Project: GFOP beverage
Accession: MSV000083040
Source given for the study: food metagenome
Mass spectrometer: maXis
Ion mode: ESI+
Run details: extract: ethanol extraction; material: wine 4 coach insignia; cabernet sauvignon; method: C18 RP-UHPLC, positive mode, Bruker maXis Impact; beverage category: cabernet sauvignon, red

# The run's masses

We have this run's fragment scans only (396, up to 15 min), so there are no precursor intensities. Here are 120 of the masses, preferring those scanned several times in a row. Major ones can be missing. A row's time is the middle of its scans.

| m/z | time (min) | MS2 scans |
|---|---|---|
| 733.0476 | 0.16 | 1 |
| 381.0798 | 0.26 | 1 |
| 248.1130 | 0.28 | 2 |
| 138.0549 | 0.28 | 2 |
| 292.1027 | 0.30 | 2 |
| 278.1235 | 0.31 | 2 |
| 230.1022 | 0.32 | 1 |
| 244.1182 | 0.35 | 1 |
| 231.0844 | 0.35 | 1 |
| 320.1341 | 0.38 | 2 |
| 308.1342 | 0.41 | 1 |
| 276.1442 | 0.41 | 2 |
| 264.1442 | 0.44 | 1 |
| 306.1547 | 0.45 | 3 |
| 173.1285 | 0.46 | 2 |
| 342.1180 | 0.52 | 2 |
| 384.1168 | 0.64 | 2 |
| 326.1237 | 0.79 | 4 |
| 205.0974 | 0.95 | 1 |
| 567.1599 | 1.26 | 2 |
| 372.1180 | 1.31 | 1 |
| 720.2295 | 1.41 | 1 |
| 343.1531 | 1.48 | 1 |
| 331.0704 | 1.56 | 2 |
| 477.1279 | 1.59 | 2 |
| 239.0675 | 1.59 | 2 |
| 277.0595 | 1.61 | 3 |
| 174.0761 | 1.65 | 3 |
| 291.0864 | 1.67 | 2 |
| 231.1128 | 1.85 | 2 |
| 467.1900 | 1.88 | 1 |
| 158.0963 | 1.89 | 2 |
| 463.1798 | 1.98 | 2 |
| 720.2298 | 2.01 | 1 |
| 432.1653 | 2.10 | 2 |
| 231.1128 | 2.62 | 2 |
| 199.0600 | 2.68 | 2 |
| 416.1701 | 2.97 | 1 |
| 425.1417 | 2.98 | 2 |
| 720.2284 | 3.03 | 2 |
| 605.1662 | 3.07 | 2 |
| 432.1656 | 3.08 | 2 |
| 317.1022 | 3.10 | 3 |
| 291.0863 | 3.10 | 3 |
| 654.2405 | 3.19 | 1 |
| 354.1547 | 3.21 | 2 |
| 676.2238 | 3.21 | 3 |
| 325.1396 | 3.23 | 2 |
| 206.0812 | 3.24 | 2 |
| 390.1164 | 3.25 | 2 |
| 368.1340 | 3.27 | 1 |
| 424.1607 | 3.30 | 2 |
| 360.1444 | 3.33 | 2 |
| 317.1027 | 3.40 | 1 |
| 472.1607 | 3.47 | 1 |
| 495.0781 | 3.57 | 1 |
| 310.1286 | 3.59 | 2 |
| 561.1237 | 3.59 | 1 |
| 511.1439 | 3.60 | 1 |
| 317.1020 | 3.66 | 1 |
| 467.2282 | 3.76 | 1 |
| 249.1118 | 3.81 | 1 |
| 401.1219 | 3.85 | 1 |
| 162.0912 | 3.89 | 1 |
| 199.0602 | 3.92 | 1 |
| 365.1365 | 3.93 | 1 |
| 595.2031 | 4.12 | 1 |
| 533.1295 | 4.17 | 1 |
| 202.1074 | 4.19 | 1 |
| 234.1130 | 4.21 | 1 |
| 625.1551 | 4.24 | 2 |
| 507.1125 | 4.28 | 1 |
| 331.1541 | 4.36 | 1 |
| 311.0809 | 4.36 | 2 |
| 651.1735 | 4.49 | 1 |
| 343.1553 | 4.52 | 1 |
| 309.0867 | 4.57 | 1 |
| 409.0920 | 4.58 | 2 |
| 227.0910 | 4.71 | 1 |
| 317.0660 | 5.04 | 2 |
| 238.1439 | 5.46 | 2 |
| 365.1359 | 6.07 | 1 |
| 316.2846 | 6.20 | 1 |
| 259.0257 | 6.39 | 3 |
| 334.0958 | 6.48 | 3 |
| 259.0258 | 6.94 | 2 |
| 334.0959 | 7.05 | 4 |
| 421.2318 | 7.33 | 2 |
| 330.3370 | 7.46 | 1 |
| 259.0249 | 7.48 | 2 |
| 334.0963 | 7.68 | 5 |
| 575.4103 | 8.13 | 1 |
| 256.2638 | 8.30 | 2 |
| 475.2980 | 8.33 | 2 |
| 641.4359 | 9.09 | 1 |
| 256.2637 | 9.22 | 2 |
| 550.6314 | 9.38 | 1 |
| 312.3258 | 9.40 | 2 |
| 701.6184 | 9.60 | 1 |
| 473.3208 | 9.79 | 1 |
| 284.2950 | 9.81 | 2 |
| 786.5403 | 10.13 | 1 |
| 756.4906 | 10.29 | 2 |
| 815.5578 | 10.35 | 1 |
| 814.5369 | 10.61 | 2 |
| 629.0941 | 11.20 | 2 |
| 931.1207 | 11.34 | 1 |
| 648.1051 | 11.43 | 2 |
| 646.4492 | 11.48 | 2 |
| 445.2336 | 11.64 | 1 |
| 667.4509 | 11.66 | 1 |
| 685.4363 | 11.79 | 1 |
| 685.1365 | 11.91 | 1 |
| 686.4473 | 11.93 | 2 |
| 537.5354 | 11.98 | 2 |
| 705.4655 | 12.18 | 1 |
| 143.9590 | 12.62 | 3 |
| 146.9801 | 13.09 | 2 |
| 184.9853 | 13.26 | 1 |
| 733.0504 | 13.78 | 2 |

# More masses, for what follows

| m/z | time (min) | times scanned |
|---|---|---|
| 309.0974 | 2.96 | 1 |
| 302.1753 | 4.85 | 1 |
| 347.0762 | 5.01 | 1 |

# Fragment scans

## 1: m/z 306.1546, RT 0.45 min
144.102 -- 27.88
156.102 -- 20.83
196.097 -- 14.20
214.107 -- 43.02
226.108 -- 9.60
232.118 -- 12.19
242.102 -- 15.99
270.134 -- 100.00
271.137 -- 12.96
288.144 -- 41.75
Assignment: Ion C13H24NO7+, likely [M+H]+ of C13H23NO7; structure open. Confidence 0.96.
Ranked candidates for C13H23NO7 [M+H]+: CCOC(=O)C1CCCN1CC(=O)C(O)C(O)C(O)CO (in silico), p=0.15 | CCOC(=O)C1CCCN1CC1(O)OC(CO)C(O)C1O (in silico), p=0.03 | CCOC(=O)C1CCCN1CC1(O)OCC(O)C(O)C1O (in silico), p=0.03 | other, p=0.79
Peak assignments: 288.144 C13H22NO6+ (H2O lost) | 270.134 C13H20NO5+ (2 H2O lost) | 242.102 C11H16NO5+ | 232.118 C10H18NO5+ (C3H6O2 lost) | 226.108 C11H16NO4+ | 214.107 C10H16NO4+ (C3H8O3 lost) | 196.097 C10H14NO3+ | 156.102 C8H14NO2+ | 144.102 C7H14NO2+

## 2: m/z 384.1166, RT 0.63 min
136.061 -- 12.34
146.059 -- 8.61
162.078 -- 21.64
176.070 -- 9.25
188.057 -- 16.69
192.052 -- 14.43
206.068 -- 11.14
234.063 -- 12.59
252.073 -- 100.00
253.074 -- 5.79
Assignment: Level 2: S-N6-succinyladenosine | C14H17N5O8 | [M+H]+ | O=C(O)CC(Nc1ncnc2c1ncn2C1OC(CO)C(O)C1O)C(=O)O.
Peak assignments: 252.073 C9H10N5O4+ (*n1cnc2c(NC(CC(=O)O)C(=O)O)ncnc21) | 234.063 C9H8N5O3+ | 206.068 C8H8N5O2+ | 192.052 C7H6N5O2+ | 188.057 C8H6N5O+ | 162.078 C7H8N5+ | 136.061 C4H10NO4+

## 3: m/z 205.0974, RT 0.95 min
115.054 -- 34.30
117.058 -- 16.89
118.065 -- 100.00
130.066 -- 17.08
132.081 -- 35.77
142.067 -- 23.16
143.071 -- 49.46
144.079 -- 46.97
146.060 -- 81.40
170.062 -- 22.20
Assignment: [M+H]+, C11H12N2O2, NC(Cc1c[nH]c2ccccc12)C(=O)O, Tryptophan [level 2].
Peak assignments: 146.060 C9H8NO+ (C2H5NO lost) | 132.081 C9H10N+ (*Cc1c[nH]c2ccccc12) | 130.066 C9H8N+ indolylmethyl (quinolinium) | 118.065 C8H8N+ (*c1c[nH]c2ccccc12) | 117.058 C8H7N+• | 115.054 C9H7+ (C2H6N2O2 lost)

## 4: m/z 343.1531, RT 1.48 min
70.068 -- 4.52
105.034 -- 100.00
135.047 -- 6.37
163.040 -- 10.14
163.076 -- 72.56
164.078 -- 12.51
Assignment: [M+H]+ of C20H22O5; probably Di(propylene glycol) dibenzoate, CC(COCC(C)OC(=O)c1ccccc1)OC(=O)c1ccccc1 or a near isomer. Confidence 0.82. Likely class: Benzene and substituted derivatives.
Ranked candidates for C20H22O5 [M+H]+: Di(propylene glycol) dibenzoate, CC(COCC(C)OC(=O)c1ccccc1)OC(=O)c1ccccc1, p=0.30 | 2-(2-benzoyloxypropoxy)propyl benzoate, CC(COC(=O)c1ccccc1)OCC(C)OC(=O)c1ccccc1, p=0.11 | 3-(3-benzoyloxypropoxy)propyl benzoate, O=C(OCCCOCCCOC(=O)c1ccccc1)c1ccccc1, p=0.10 | 2-(1-benzoyloxypropan-2-yloxy)propyl benzoate, CC(COC(=O)c1ccccc1)OC(C)COC(=O)c1ccccc1, p=0.09 | other, p=0.40
Peak assignments: 163.076 C10H11O2+ | 163.040 C9H7O3+ | 105.034 C7H5O+

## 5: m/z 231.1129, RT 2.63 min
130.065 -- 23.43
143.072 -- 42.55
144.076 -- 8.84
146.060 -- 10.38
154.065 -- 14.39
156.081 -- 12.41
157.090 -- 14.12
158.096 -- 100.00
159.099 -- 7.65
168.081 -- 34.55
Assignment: [M+H]+ of Tetrahydroharman-3-carboxylic acid (C13H14N2O2); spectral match. CC1NC(C(=O)O)Cc2c1[nH]c1ccccc21.
Peak assignments: 168.081 C12H10N+ (CH5NO2 lost) | 158.096 C11H12N+ (C2H3NO2 lost) | 157.090 C11H11N+• | 156.081 C11H10N+ (C2H5NO2 lost) | 154.065 C11H8N+ (C2H7NO2 lost) | 146.060 C9H8NO+ (C4H7NO lost) | 130.065 C9H8N+ indolylmethyl (quinolinium)

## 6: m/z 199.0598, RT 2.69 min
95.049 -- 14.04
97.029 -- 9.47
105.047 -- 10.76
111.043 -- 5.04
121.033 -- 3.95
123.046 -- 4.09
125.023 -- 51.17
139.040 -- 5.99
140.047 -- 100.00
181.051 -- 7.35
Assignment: Tentatively Syringic acid, COc1cc(C(=O)O)cc(OC)c1O (C9H10O5, [M+H]+). Confidence 0.62.
Ranked candidates for C9H10O5 [M+H]+: Syringic acid, COc1cc(C(=O)O)cc(OC)c1O, p=0.62 | other, p=0.38
Peak assignments: 140.047 C7H8O3+• | 139.040 C7H7O3+ (C2H4O2 lost) | 125.023 C6H5O3+ (C3H6O2 lost) | 111.043 C6H7O2+ (C3H4O3 lost) | 97.029 C5H5O2+ | 95.049 C6H7O+

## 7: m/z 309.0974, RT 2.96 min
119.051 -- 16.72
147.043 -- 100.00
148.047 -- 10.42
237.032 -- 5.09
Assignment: [M+H-H2O]+ of C15H18O8; a weak lead is O=C(C=Cc1ccc(O)cc1)OC1C(O)OC(CO)C(O)C1O or something close to it. Confidence 0.51.
Peak assignments: 147.043 C9H7O2+

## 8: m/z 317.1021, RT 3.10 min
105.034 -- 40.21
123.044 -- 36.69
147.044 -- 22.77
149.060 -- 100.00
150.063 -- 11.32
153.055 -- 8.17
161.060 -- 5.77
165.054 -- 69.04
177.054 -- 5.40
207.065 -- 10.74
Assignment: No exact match. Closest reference: 3`,4,4`,5,7-Pentahydroxyflavan, Oc1cc(O)c2c(c1)OC(c1ccc(O)c(O)c1)CC2O ([M+H]+ 291.0863), shifted by +26.0157 (+C2H2). 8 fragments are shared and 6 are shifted. Likely C17H16O6, observed as [M+H]+. The scaffold is a hypothesis.
Peak assignments: 207.065 C11H11O4+ | 177.054 C10H9O3+ | 165.054 C9H9O3+ | 161.060 C10H9O2+ | 153.055 C8H9O3+ | 149.060 C9H9O2+ | 147.044 C9H7O2+ | 123.044 C7H7O2+

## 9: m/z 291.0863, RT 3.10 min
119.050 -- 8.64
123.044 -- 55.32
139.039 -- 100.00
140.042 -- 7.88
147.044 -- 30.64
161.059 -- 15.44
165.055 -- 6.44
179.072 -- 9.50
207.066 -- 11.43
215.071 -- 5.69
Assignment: Putatively epicatechin (C15H14O6, [M+H]+): c12cc(O)cc(O)c1CC(O)C(c1ccc(O)c(O)c1)O2 Ambiguous: 3`,4,4`,5,7-Pentahydroxyflavan (Oc1cc(O)c2c(c1)OC(c1ccc(O)c(O)c1)CC2O) fits too.
Peak assignments: 207.066 C11H11O4+ (C4H4O2 lost) | 165.055 C9H9O3+ | 161.059 C10H9O2+ | 147.044 C9H7O2+ | 139.039 C7H7O3+ | 123.044 C7H7O2+ | 119.050 C8H7O+

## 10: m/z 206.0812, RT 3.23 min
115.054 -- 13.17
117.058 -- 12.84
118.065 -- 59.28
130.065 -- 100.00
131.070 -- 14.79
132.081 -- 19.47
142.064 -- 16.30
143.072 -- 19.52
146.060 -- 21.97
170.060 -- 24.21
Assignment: [M+H]+, C11H11NO3, c1(CC(O)C(=O)O)c[nH]c2ccccc12, Indolelactic acid [level 2].
Peak assignments: 170.060 C11H8NO+ (2 H2O lost) | 146.060 C9H8NO+ (C2H4O2 lost) | 143.072 C10H9N+• | 142.064 C10H8N+ (CH2O2 + H2O lost) | 132.081 C9H10N+ (*Cc1c[nH]c2ccccc12) | 130.065 C9H8N+ indolylmethyl (quinolinium) | 118.065 C8H8N+ (*c1c[nH]c2ccccc12) | 117.058 C8H7N+• | 115.054 C9H7+ (C2H5NO3 lost)

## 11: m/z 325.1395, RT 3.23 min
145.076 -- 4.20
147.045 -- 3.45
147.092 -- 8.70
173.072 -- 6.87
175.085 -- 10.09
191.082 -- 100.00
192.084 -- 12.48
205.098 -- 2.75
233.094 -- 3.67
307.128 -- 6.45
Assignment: Likely Quinoxalinedione + 2Methyl +, Cc1cc2[nH]c(=O)c(=O)n(CC(O)C(O)C(O)CO)c2cc1C (C15H20N2O6, [M+H]+). Confidence 0.79.
Ranked candidates for C15H20N2O6 [M+H]+: Quinoxalinedione + 2Methyl +, Cc1cc2[nH]c(=O)c(=O)n(CC(O)C(O)C(O)CO)c2cc1C, p=0.79 | Cc1cc2[nH]c(=O)c(=O)[nH]c2c(CC(O)C(O)C(O)CO)c1C, p=0.05 | other, p=0.16
Peak assignments: 307.128 C15H19N2O5+ (H2O lost) | 191.082 C10H11N2O2+ (*n1c(=O)c(=O)[nH]c2cc(C)c(C)cc21) | 173.072 C10H9N2O+ | 147.092 C9H11N2+ | 145.076 C9H9N2+

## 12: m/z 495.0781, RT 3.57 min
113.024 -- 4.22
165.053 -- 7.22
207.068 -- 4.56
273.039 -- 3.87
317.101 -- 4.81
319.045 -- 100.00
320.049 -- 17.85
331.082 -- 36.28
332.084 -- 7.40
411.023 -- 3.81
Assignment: [M+H]+ of C21H18O14; a weak lead is Myricetin 3-glucuronide, O=C(O)C1OC(Oc2c(-c3cc(O)c(O)c(O)c3)oc3cc(O)cc(O)c3c2=O)C(O)C(O)C1O or something close to it. Confidence 0.52.
Ranked candidates for C21H18O14 [M+H]+: Myricetin 3-glucuronide, O=C(O)C1OC(Oc2c(-c3cc(O)c(O)c(O)c3)oc3cc(O)cc(O)c3c2=O)C(O)C(O)C1O, p=0.13 | other, p=0.87
Peak assignments: 331.082 C17H15O7+ | 319.045 C15H11O8+ | 113.024 C5H5O3+

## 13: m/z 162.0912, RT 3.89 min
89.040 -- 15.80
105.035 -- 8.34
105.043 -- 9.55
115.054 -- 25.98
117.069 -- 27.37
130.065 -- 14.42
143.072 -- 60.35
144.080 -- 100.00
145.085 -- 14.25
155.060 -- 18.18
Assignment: Likely Indole-3-ethanol, OCCc1c[nH]c2ccccc12 (C10H11NO, [M+H]+). Confidence 0.75.
Ranked candidates for C10H11NO [M+H]+: Indole-3-ethanol, OCCc1c[nH]c2ccccc12, p=0.75 | other, p=0.25
Peak assignments: 144.080 C10H10N+ (H2O lost) | 143.072 C10H9N+• | 130.065 C9H8N+ indolylmethyl (quinolinium) | 117.069 C9H9+ (CH3NO lost) | 115.054 C9H7+ (CH5NO lost)

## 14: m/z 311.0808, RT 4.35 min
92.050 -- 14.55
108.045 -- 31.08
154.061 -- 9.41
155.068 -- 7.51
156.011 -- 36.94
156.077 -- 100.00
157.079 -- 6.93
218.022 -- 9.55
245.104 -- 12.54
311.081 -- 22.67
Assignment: Likely Sulfadimethoxine, COc1cc(NS(=O)(=O)c2ccc(N)cc2)nc(OC)n1 (C12H14N4O4S, [M+H]+). Confidence 0.79. Likely class: Benzene and substituted derivatives.
Ranked candidates for C12H14N4O4S [M+H]+: Sulfadimethoxine, COc1cc(NS(=O)(=O)c2ccc(N)cc2)nc(OC)n1, p=0.79 | sulphamoprine, COc1cc(OC)nc(NS(=O)(=O)c2ccc(N)cc2)n1, p=0.09 | Sulfadoxine, COc1ncnc(NS(=O)(=O)c2ccc(N)cc2)c1OC, p=0.05 | other, p=0.07
Peak assignments: 311.081 precursor | 245.104 C12H13N4O2+ (H2O2S lost) | 218.022 C6H8N3O4S+ (*S(=O)(=O)Nc1cc(OC)nc(OC)n1) | 156.077 C6H10N3O2+ (*Nc1cc(OC)nc(OC)n1) | 156.011 C6H6NO2S+ (*S(=O)(=O)c1ccc(N)cc1) | 154.061 C6H8N3O2+ (*Nc1cc(OC)nc(OC)n1) | 108.045 C6H6NO+ | 92.050 C6H6N+ (*c1ccc(N)cc1)

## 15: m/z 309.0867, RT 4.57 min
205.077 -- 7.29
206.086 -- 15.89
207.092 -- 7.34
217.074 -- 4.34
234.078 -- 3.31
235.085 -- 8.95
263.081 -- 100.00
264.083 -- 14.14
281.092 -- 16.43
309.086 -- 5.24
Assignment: Likely Flazin, O=C(O)c1cc2c([nH]c3ccccc32)c(-c2ccc(CO)o2)n1 (C17H12N2O4, [M+H]+). Confidence 0.81. Likely class: Harmala alkaloids.
Ranked candidates for C17H12N2O4 [M+H]+: Flazin, O=C(O)c1cc2c([nH]c3ccccc32)c(-c2ccc(CO)o2)n1, p=0.81 | other, p=0.19
Peak assignments: 309.086 precursor | 281.092 C16H13N2O3+ (CO lost) | 263.081 C16H11N2O2+ (CH2O2 lost) | 207.092 C14H11N2+ | 205.077 C14H9N2+

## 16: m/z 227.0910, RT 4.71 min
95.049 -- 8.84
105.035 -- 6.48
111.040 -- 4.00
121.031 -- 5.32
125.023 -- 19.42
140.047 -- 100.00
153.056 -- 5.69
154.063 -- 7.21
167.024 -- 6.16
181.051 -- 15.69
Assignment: Tentatively ethyl 4-hydroxy-3,5-dimethoxybenzoate, CCOC(=O)c1cc(OC)c(O)c(OC)c1 (C11H14O5, [M+H]+). Confidence 0.66.
Ranked candidates for C11H14O5 [M+H]+: ethyl 4-hydroxy-3,5-dimethoxybenzoate, CCOC(=O)c1cc(OC)c(O)c(OC)c1, p=0.66 | COc1cc(C(=O)CCO)cc(OC)c1O, p=0.08 | other, p=0.26
Peak assignments: 140.047 C7H8O3+• | 125.023 C6H5O3+ | 95.049 C6H7O+

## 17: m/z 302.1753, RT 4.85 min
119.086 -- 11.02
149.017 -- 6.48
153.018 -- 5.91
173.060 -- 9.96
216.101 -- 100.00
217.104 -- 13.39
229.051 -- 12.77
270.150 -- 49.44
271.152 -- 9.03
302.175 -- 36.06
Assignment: [M+H]+ of C18H23NO3. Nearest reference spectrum Spirotetramat BYI08330-enol, c1(C2=C(O)C3(CCC(OC)CC3)NC2=O)cc(C)ccc1C; the fit is partial, so an isomer is as likely.
Peak assignments: 302.175 precursor | 270.150 C17H20NO2+ (CH4O lost) | 216.101 C13H14NO2+ (C5H10O lost) | 173.060 C11H9O2+ | 119.086 C9H11+

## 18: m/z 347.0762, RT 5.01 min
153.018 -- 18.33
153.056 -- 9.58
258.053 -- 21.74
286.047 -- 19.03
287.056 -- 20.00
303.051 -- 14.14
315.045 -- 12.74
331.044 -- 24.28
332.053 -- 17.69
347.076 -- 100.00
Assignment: Tentative: Syringetin (C17H14O8, [M+H]+), COc1cc(-c2oc3cc(O)cc(O)c3c(=O)c2O)cc(OC)c1O, or a close isomer.
Peak assignments: 347.076 precursor | 332.053 C16H12O8+• | 331.044 C16H11O8+ (CH4 lost) | 303.051 C15H11O7+ (C2H4O lost) | 287.056 C15H11O6+ (C2H4O2 lost) | 286.047 C15H10O6+• | 258.053 C14H10O5+• | 153.018 C7H5O4+

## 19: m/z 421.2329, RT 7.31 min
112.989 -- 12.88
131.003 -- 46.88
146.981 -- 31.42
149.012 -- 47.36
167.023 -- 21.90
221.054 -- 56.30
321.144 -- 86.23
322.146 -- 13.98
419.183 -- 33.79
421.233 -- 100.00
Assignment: Likely Tri(butoxyethyl)phosphate, CCCCOCCOP(=O)(OCCOCCCC)OCCOCCCC (C18H39O7P, [M+Na]+). Confidence 0.90.
Ranked candidates for C18H39O7P [M+Na]+: Tri(butoxyethyl)phosphate, CCCCOCCOP(=O)(OCCOCCCC)OCCOCCCC, p=0.90 | other, p=0.10
Peak assignments: 421.233 precursor | 321.144 C12H27NaO6P+ | 221.054 C6H15NaO5P+

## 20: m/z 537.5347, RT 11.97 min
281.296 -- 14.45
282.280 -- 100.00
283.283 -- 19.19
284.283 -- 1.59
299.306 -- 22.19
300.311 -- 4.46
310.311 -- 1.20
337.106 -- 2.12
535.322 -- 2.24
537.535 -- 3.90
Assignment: [M+H]+ of C34H68N2O2; a weak lead is N-[2-(hexadecanoylamino)ethyl]hexadecanamide, CCCCCCCCCCCCCCCC(=O)NCCNC(=O)CCCCCCCCCCCCCCC or something close to it. Confidence 0.68.
Peak assignments: 537.535 precursor | 299.306 C18H39N2O+ | 282.280 C18H36NO+ | 281.296 C18H37N2+

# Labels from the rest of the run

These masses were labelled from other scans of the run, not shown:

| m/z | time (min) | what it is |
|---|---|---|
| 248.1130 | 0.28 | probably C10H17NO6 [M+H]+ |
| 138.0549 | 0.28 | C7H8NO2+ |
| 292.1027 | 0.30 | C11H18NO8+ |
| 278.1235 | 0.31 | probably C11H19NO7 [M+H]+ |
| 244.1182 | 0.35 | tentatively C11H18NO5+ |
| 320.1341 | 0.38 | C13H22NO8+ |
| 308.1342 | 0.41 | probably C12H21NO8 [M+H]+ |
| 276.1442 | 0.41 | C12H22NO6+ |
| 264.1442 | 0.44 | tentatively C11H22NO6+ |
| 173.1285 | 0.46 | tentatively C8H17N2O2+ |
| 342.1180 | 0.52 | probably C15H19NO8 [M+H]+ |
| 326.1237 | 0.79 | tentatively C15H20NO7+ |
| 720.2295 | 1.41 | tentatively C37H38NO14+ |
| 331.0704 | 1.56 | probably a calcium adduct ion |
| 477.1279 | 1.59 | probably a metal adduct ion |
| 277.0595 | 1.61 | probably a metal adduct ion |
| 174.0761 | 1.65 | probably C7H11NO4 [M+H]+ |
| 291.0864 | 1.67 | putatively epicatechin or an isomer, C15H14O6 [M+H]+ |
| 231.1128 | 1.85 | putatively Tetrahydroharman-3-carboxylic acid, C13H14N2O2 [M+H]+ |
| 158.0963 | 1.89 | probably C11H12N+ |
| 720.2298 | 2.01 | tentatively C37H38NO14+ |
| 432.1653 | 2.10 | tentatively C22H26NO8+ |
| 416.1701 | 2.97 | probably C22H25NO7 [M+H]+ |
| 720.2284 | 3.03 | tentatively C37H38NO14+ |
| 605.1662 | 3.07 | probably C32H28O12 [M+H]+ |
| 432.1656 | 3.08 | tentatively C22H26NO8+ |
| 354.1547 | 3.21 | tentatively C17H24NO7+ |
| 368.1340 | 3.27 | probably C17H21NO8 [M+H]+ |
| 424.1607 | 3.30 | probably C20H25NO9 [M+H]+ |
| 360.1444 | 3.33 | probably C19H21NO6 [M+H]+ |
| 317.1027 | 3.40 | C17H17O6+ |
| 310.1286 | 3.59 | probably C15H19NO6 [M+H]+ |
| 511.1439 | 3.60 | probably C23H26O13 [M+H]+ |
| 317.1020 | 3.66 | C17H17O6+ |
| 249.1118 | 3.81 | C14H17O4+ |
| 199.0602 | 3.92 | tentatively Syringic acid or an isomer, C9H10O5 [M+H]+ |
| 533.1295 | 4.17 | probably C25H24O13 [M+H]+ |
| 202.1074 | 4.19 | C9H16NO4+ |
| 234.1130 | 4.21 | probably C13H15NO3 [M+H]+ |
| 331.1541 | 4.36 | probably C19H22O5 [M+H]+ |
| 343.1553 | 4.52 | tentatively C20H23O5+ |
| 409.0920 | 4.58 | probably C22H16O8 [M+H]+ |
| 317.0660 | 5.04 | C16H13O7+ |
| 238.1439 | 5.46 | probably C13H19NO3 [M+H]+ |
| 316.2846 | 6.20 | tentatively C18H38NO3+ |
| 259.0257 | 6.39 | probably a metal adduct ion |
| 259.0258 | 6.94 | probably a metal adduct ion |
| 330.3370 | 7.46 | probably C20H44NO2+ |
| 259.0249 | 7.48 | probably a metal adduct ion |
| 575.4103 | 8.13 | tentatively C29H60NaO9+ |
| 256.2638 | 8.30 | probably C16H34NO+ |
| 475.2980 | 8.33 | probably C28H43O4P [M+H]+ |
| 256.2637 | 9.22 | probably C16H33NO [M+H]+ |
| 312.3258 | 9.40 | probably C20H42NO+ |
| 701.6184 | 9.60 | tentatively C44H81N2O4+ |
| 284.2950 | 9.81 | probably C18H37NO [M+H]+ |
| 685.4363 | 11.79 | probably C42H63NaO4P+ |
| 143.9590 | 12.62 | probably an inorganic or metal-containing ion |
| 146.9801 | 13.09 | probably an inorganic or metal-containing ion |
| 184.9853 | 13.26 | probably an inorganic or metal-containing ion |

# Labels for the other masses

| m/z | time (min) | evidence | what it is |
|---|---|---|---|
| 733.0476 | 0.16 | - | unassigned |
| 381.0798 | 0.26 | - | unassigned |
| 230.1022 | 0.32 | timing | probably [M+H-H2O]+ of the molecule that gives 248.1130 (C10H17NO6) |
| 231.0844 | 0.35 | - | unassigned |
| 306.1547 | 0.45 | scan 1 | probably C13H23NO7 [M+H]+ |
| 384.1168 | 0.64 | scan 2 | putatively S-N6-succinyladenosine, C14H17N5O8 [M+H]+ |
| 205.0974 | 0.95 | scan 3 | putatively Tryptophan, C11H12N2O2 [M+H]+ |
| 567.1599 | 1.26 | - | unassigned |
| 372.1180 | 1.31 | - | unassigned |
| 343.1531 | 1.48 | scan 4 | likely Di(propylene glycol) dibenzoate or an isomer, C20H22O5 [M+H]+, usually a lab contaminant |
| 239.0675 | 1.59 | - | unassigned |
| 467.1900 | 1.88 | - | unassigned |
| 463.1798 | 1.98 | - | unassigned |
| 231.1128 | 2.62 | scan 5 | putatively Tetrahydroharman-3-carboxylic acid, C13H14N2O2 [M+H]+ |
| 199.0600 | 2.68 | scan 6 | tentatively Syringic acid, C9H10O5 [M+H]+ |
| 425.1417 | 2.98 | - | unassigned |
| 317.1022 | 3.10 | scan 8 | probably C17H16O6 [M+H]+ |
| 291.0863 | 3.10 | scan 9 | putatively epicatechin or an isomer, C15H14O6 [M+H]+ |
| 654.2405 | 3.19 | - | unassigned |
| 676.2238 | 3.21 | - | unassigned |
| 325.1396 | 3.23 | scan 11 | likely Quinoxalinedione + 2Methyl +, C15H20N2O6 [M+H]+ |
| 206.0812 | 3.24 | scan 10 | putatively Indolelactic acid, C11H11NO3 [M+H]+ |
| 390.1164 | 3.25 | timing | probably [M+Na]+ of the molecule that gives 368.1340 (C17H21NO8) |
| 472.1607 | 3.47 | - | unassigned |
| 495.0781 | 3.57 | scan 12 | tentatively Myricetin 3-glucuronide or an isomer, C21H18O14 [M+H]+ |
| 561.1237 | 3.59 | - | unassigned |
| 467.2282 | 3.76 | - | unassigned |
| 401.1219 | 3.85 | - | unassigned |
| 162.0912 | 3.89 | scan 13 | likely Indole-3-ethanol, C10H11NO [M+H]+ |
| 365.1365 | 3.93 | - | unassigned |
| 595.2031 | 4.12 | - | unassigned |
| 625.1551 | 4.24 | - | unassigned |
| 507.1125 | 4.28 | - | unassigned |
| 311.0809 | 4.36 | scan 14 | likely Sulfadimethoxine, C12H14N4O4S [M+H]+, often an added standard |
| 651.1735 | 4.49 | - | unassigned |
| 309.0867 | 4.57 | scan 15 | likely Flazin, C17H12N2O4 [M+H]+ |
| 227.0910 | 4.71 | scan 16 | tentatively ethyl 4-hydroxy-3,5-dimethoxybenzoate, C11H14O5 [M+H]+ |
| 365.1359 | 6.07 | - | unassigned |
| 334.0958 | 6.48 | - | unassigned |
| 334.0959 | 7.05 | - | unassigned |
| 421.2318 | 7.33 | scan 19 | likely Tri(butoxyethyl)phosphate, C18H39O7P [M+Na]+, usually a lab contaminant |
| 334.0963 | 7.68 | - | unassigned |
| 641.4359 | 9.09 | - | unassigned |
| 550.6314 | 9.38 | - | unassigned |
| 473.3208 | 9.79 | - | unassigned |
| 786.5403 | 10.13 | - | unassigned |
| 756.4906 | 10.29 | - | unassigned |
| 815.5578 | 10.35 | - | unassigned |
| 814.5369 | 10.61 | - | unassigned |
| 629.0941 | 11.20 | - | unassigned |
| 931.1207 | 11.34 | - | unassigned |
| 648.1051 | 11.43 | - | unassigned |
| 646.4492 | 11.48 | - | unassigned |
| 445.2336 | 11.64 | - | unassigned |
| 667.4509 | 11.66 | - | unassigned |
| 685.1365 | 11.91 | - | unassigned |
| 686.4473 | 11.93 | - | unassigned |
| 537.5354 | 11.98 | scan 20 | tentatively N-[2-(hexadecanoylamino)ethyl]hexadecanamide or an isomer, C34H68N2O2 [M+H]+, usually a lab contaminant |
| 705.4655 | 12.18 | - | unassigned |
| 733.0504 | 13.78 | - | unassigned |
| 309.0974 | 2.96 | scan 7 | tentatively O=C(C=Cc1ccc(O)cc1)OC1C(O)OC(CO)C(O)C1O or an isomer, C15H18O8 [M+H-H2O]+ |
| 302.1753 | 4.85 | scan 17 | tentatively Spirotetramat BYI08330-enol or an isomer, C18H23NO3 [M+H]+ |
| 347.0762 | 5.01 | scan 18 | tentatively Syringetin or an isomer, C17H14O8 [M+H]+ |

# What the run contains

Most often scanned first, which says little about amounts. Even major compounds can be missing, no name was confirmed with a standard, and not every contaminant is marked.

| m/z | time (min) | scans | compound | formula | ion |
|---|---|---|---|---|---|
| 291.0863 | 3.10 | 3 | putatively epicatechin or an isomer | C15H14O6 | [M+H]+ |
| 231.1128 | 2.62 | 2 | putatively Tetrahydroharman-3-carboxylic acid | C13H14N2O2 | [M+H]+ |
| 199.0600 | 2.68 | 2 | tentatively Syringic acid | C9H10O5 | [M+H]+ |
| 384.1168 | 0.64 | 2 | putatively S-N6-succinyladenosine | C14H17N5O8 | [M+H]+ |
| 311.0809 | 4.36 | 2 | likely Sulfadimethoxine, often an added standard | C12H14N4O4S | [M+H]+ |
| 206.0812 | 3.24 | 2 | putatively Indolelactic acid | C11H11NO3 | [M+H]+ |
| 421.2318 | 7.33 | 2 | likely Tri(butoxyethyl)phosphate, usually a lab contaminant | C18H39O7P | [M+Na]+ |
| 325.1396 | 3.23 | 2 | likely Quinoxalinedione + 2Methyl + | C15H20N2O6 | [M+H]+ |
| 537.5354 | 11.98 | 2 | tentatively N-[2-(hexadecanoylamino)ethyl]hexadecanamide or an isomer, usually a lab contaminant | C34H68N2O2 | [M+H]+ |
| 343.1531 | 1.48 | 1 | likely Di(propylene glycol) dibenzoate or an isomer, usually a lab contaminant | C20H22O5 | [M+H]+ |
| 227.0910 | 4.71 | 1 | tentatively ethyl 4-hydroxy-3,5-dimethoxybenzoate | C11H14O5 | [M+H]+ |
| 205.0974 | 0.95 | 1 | putatively Tryptophan | C11H12N2O2 | [M+H]+ |
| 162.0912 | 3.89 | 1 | likely Indole-3-ethanol | C10H11NO | [M+H]+ |
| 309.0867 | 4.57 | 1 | likely Flazin | C17H12N2O4 | [M+H]+ |
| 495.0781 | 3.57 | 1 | tentatively Myricetin 3-glucuronide or an isomer | C21H18O14 | [M+H]+ |
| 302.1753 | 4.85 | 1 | tentatively Spirotetramat BYI08330-enol or an isomer | C18H23NO3 | [M+H]+ |
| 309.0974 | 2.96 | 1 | tentatively O=C(C=Cc1ccc(O)cc1)OC1C(O)OC(CO)C(O)C1O or an isomer | C15H18O8 | [M+H-H2O]+ |
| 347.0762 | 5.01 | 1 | tentatively Syringetin or an isomer | C17H14O8 | [M+H]+ |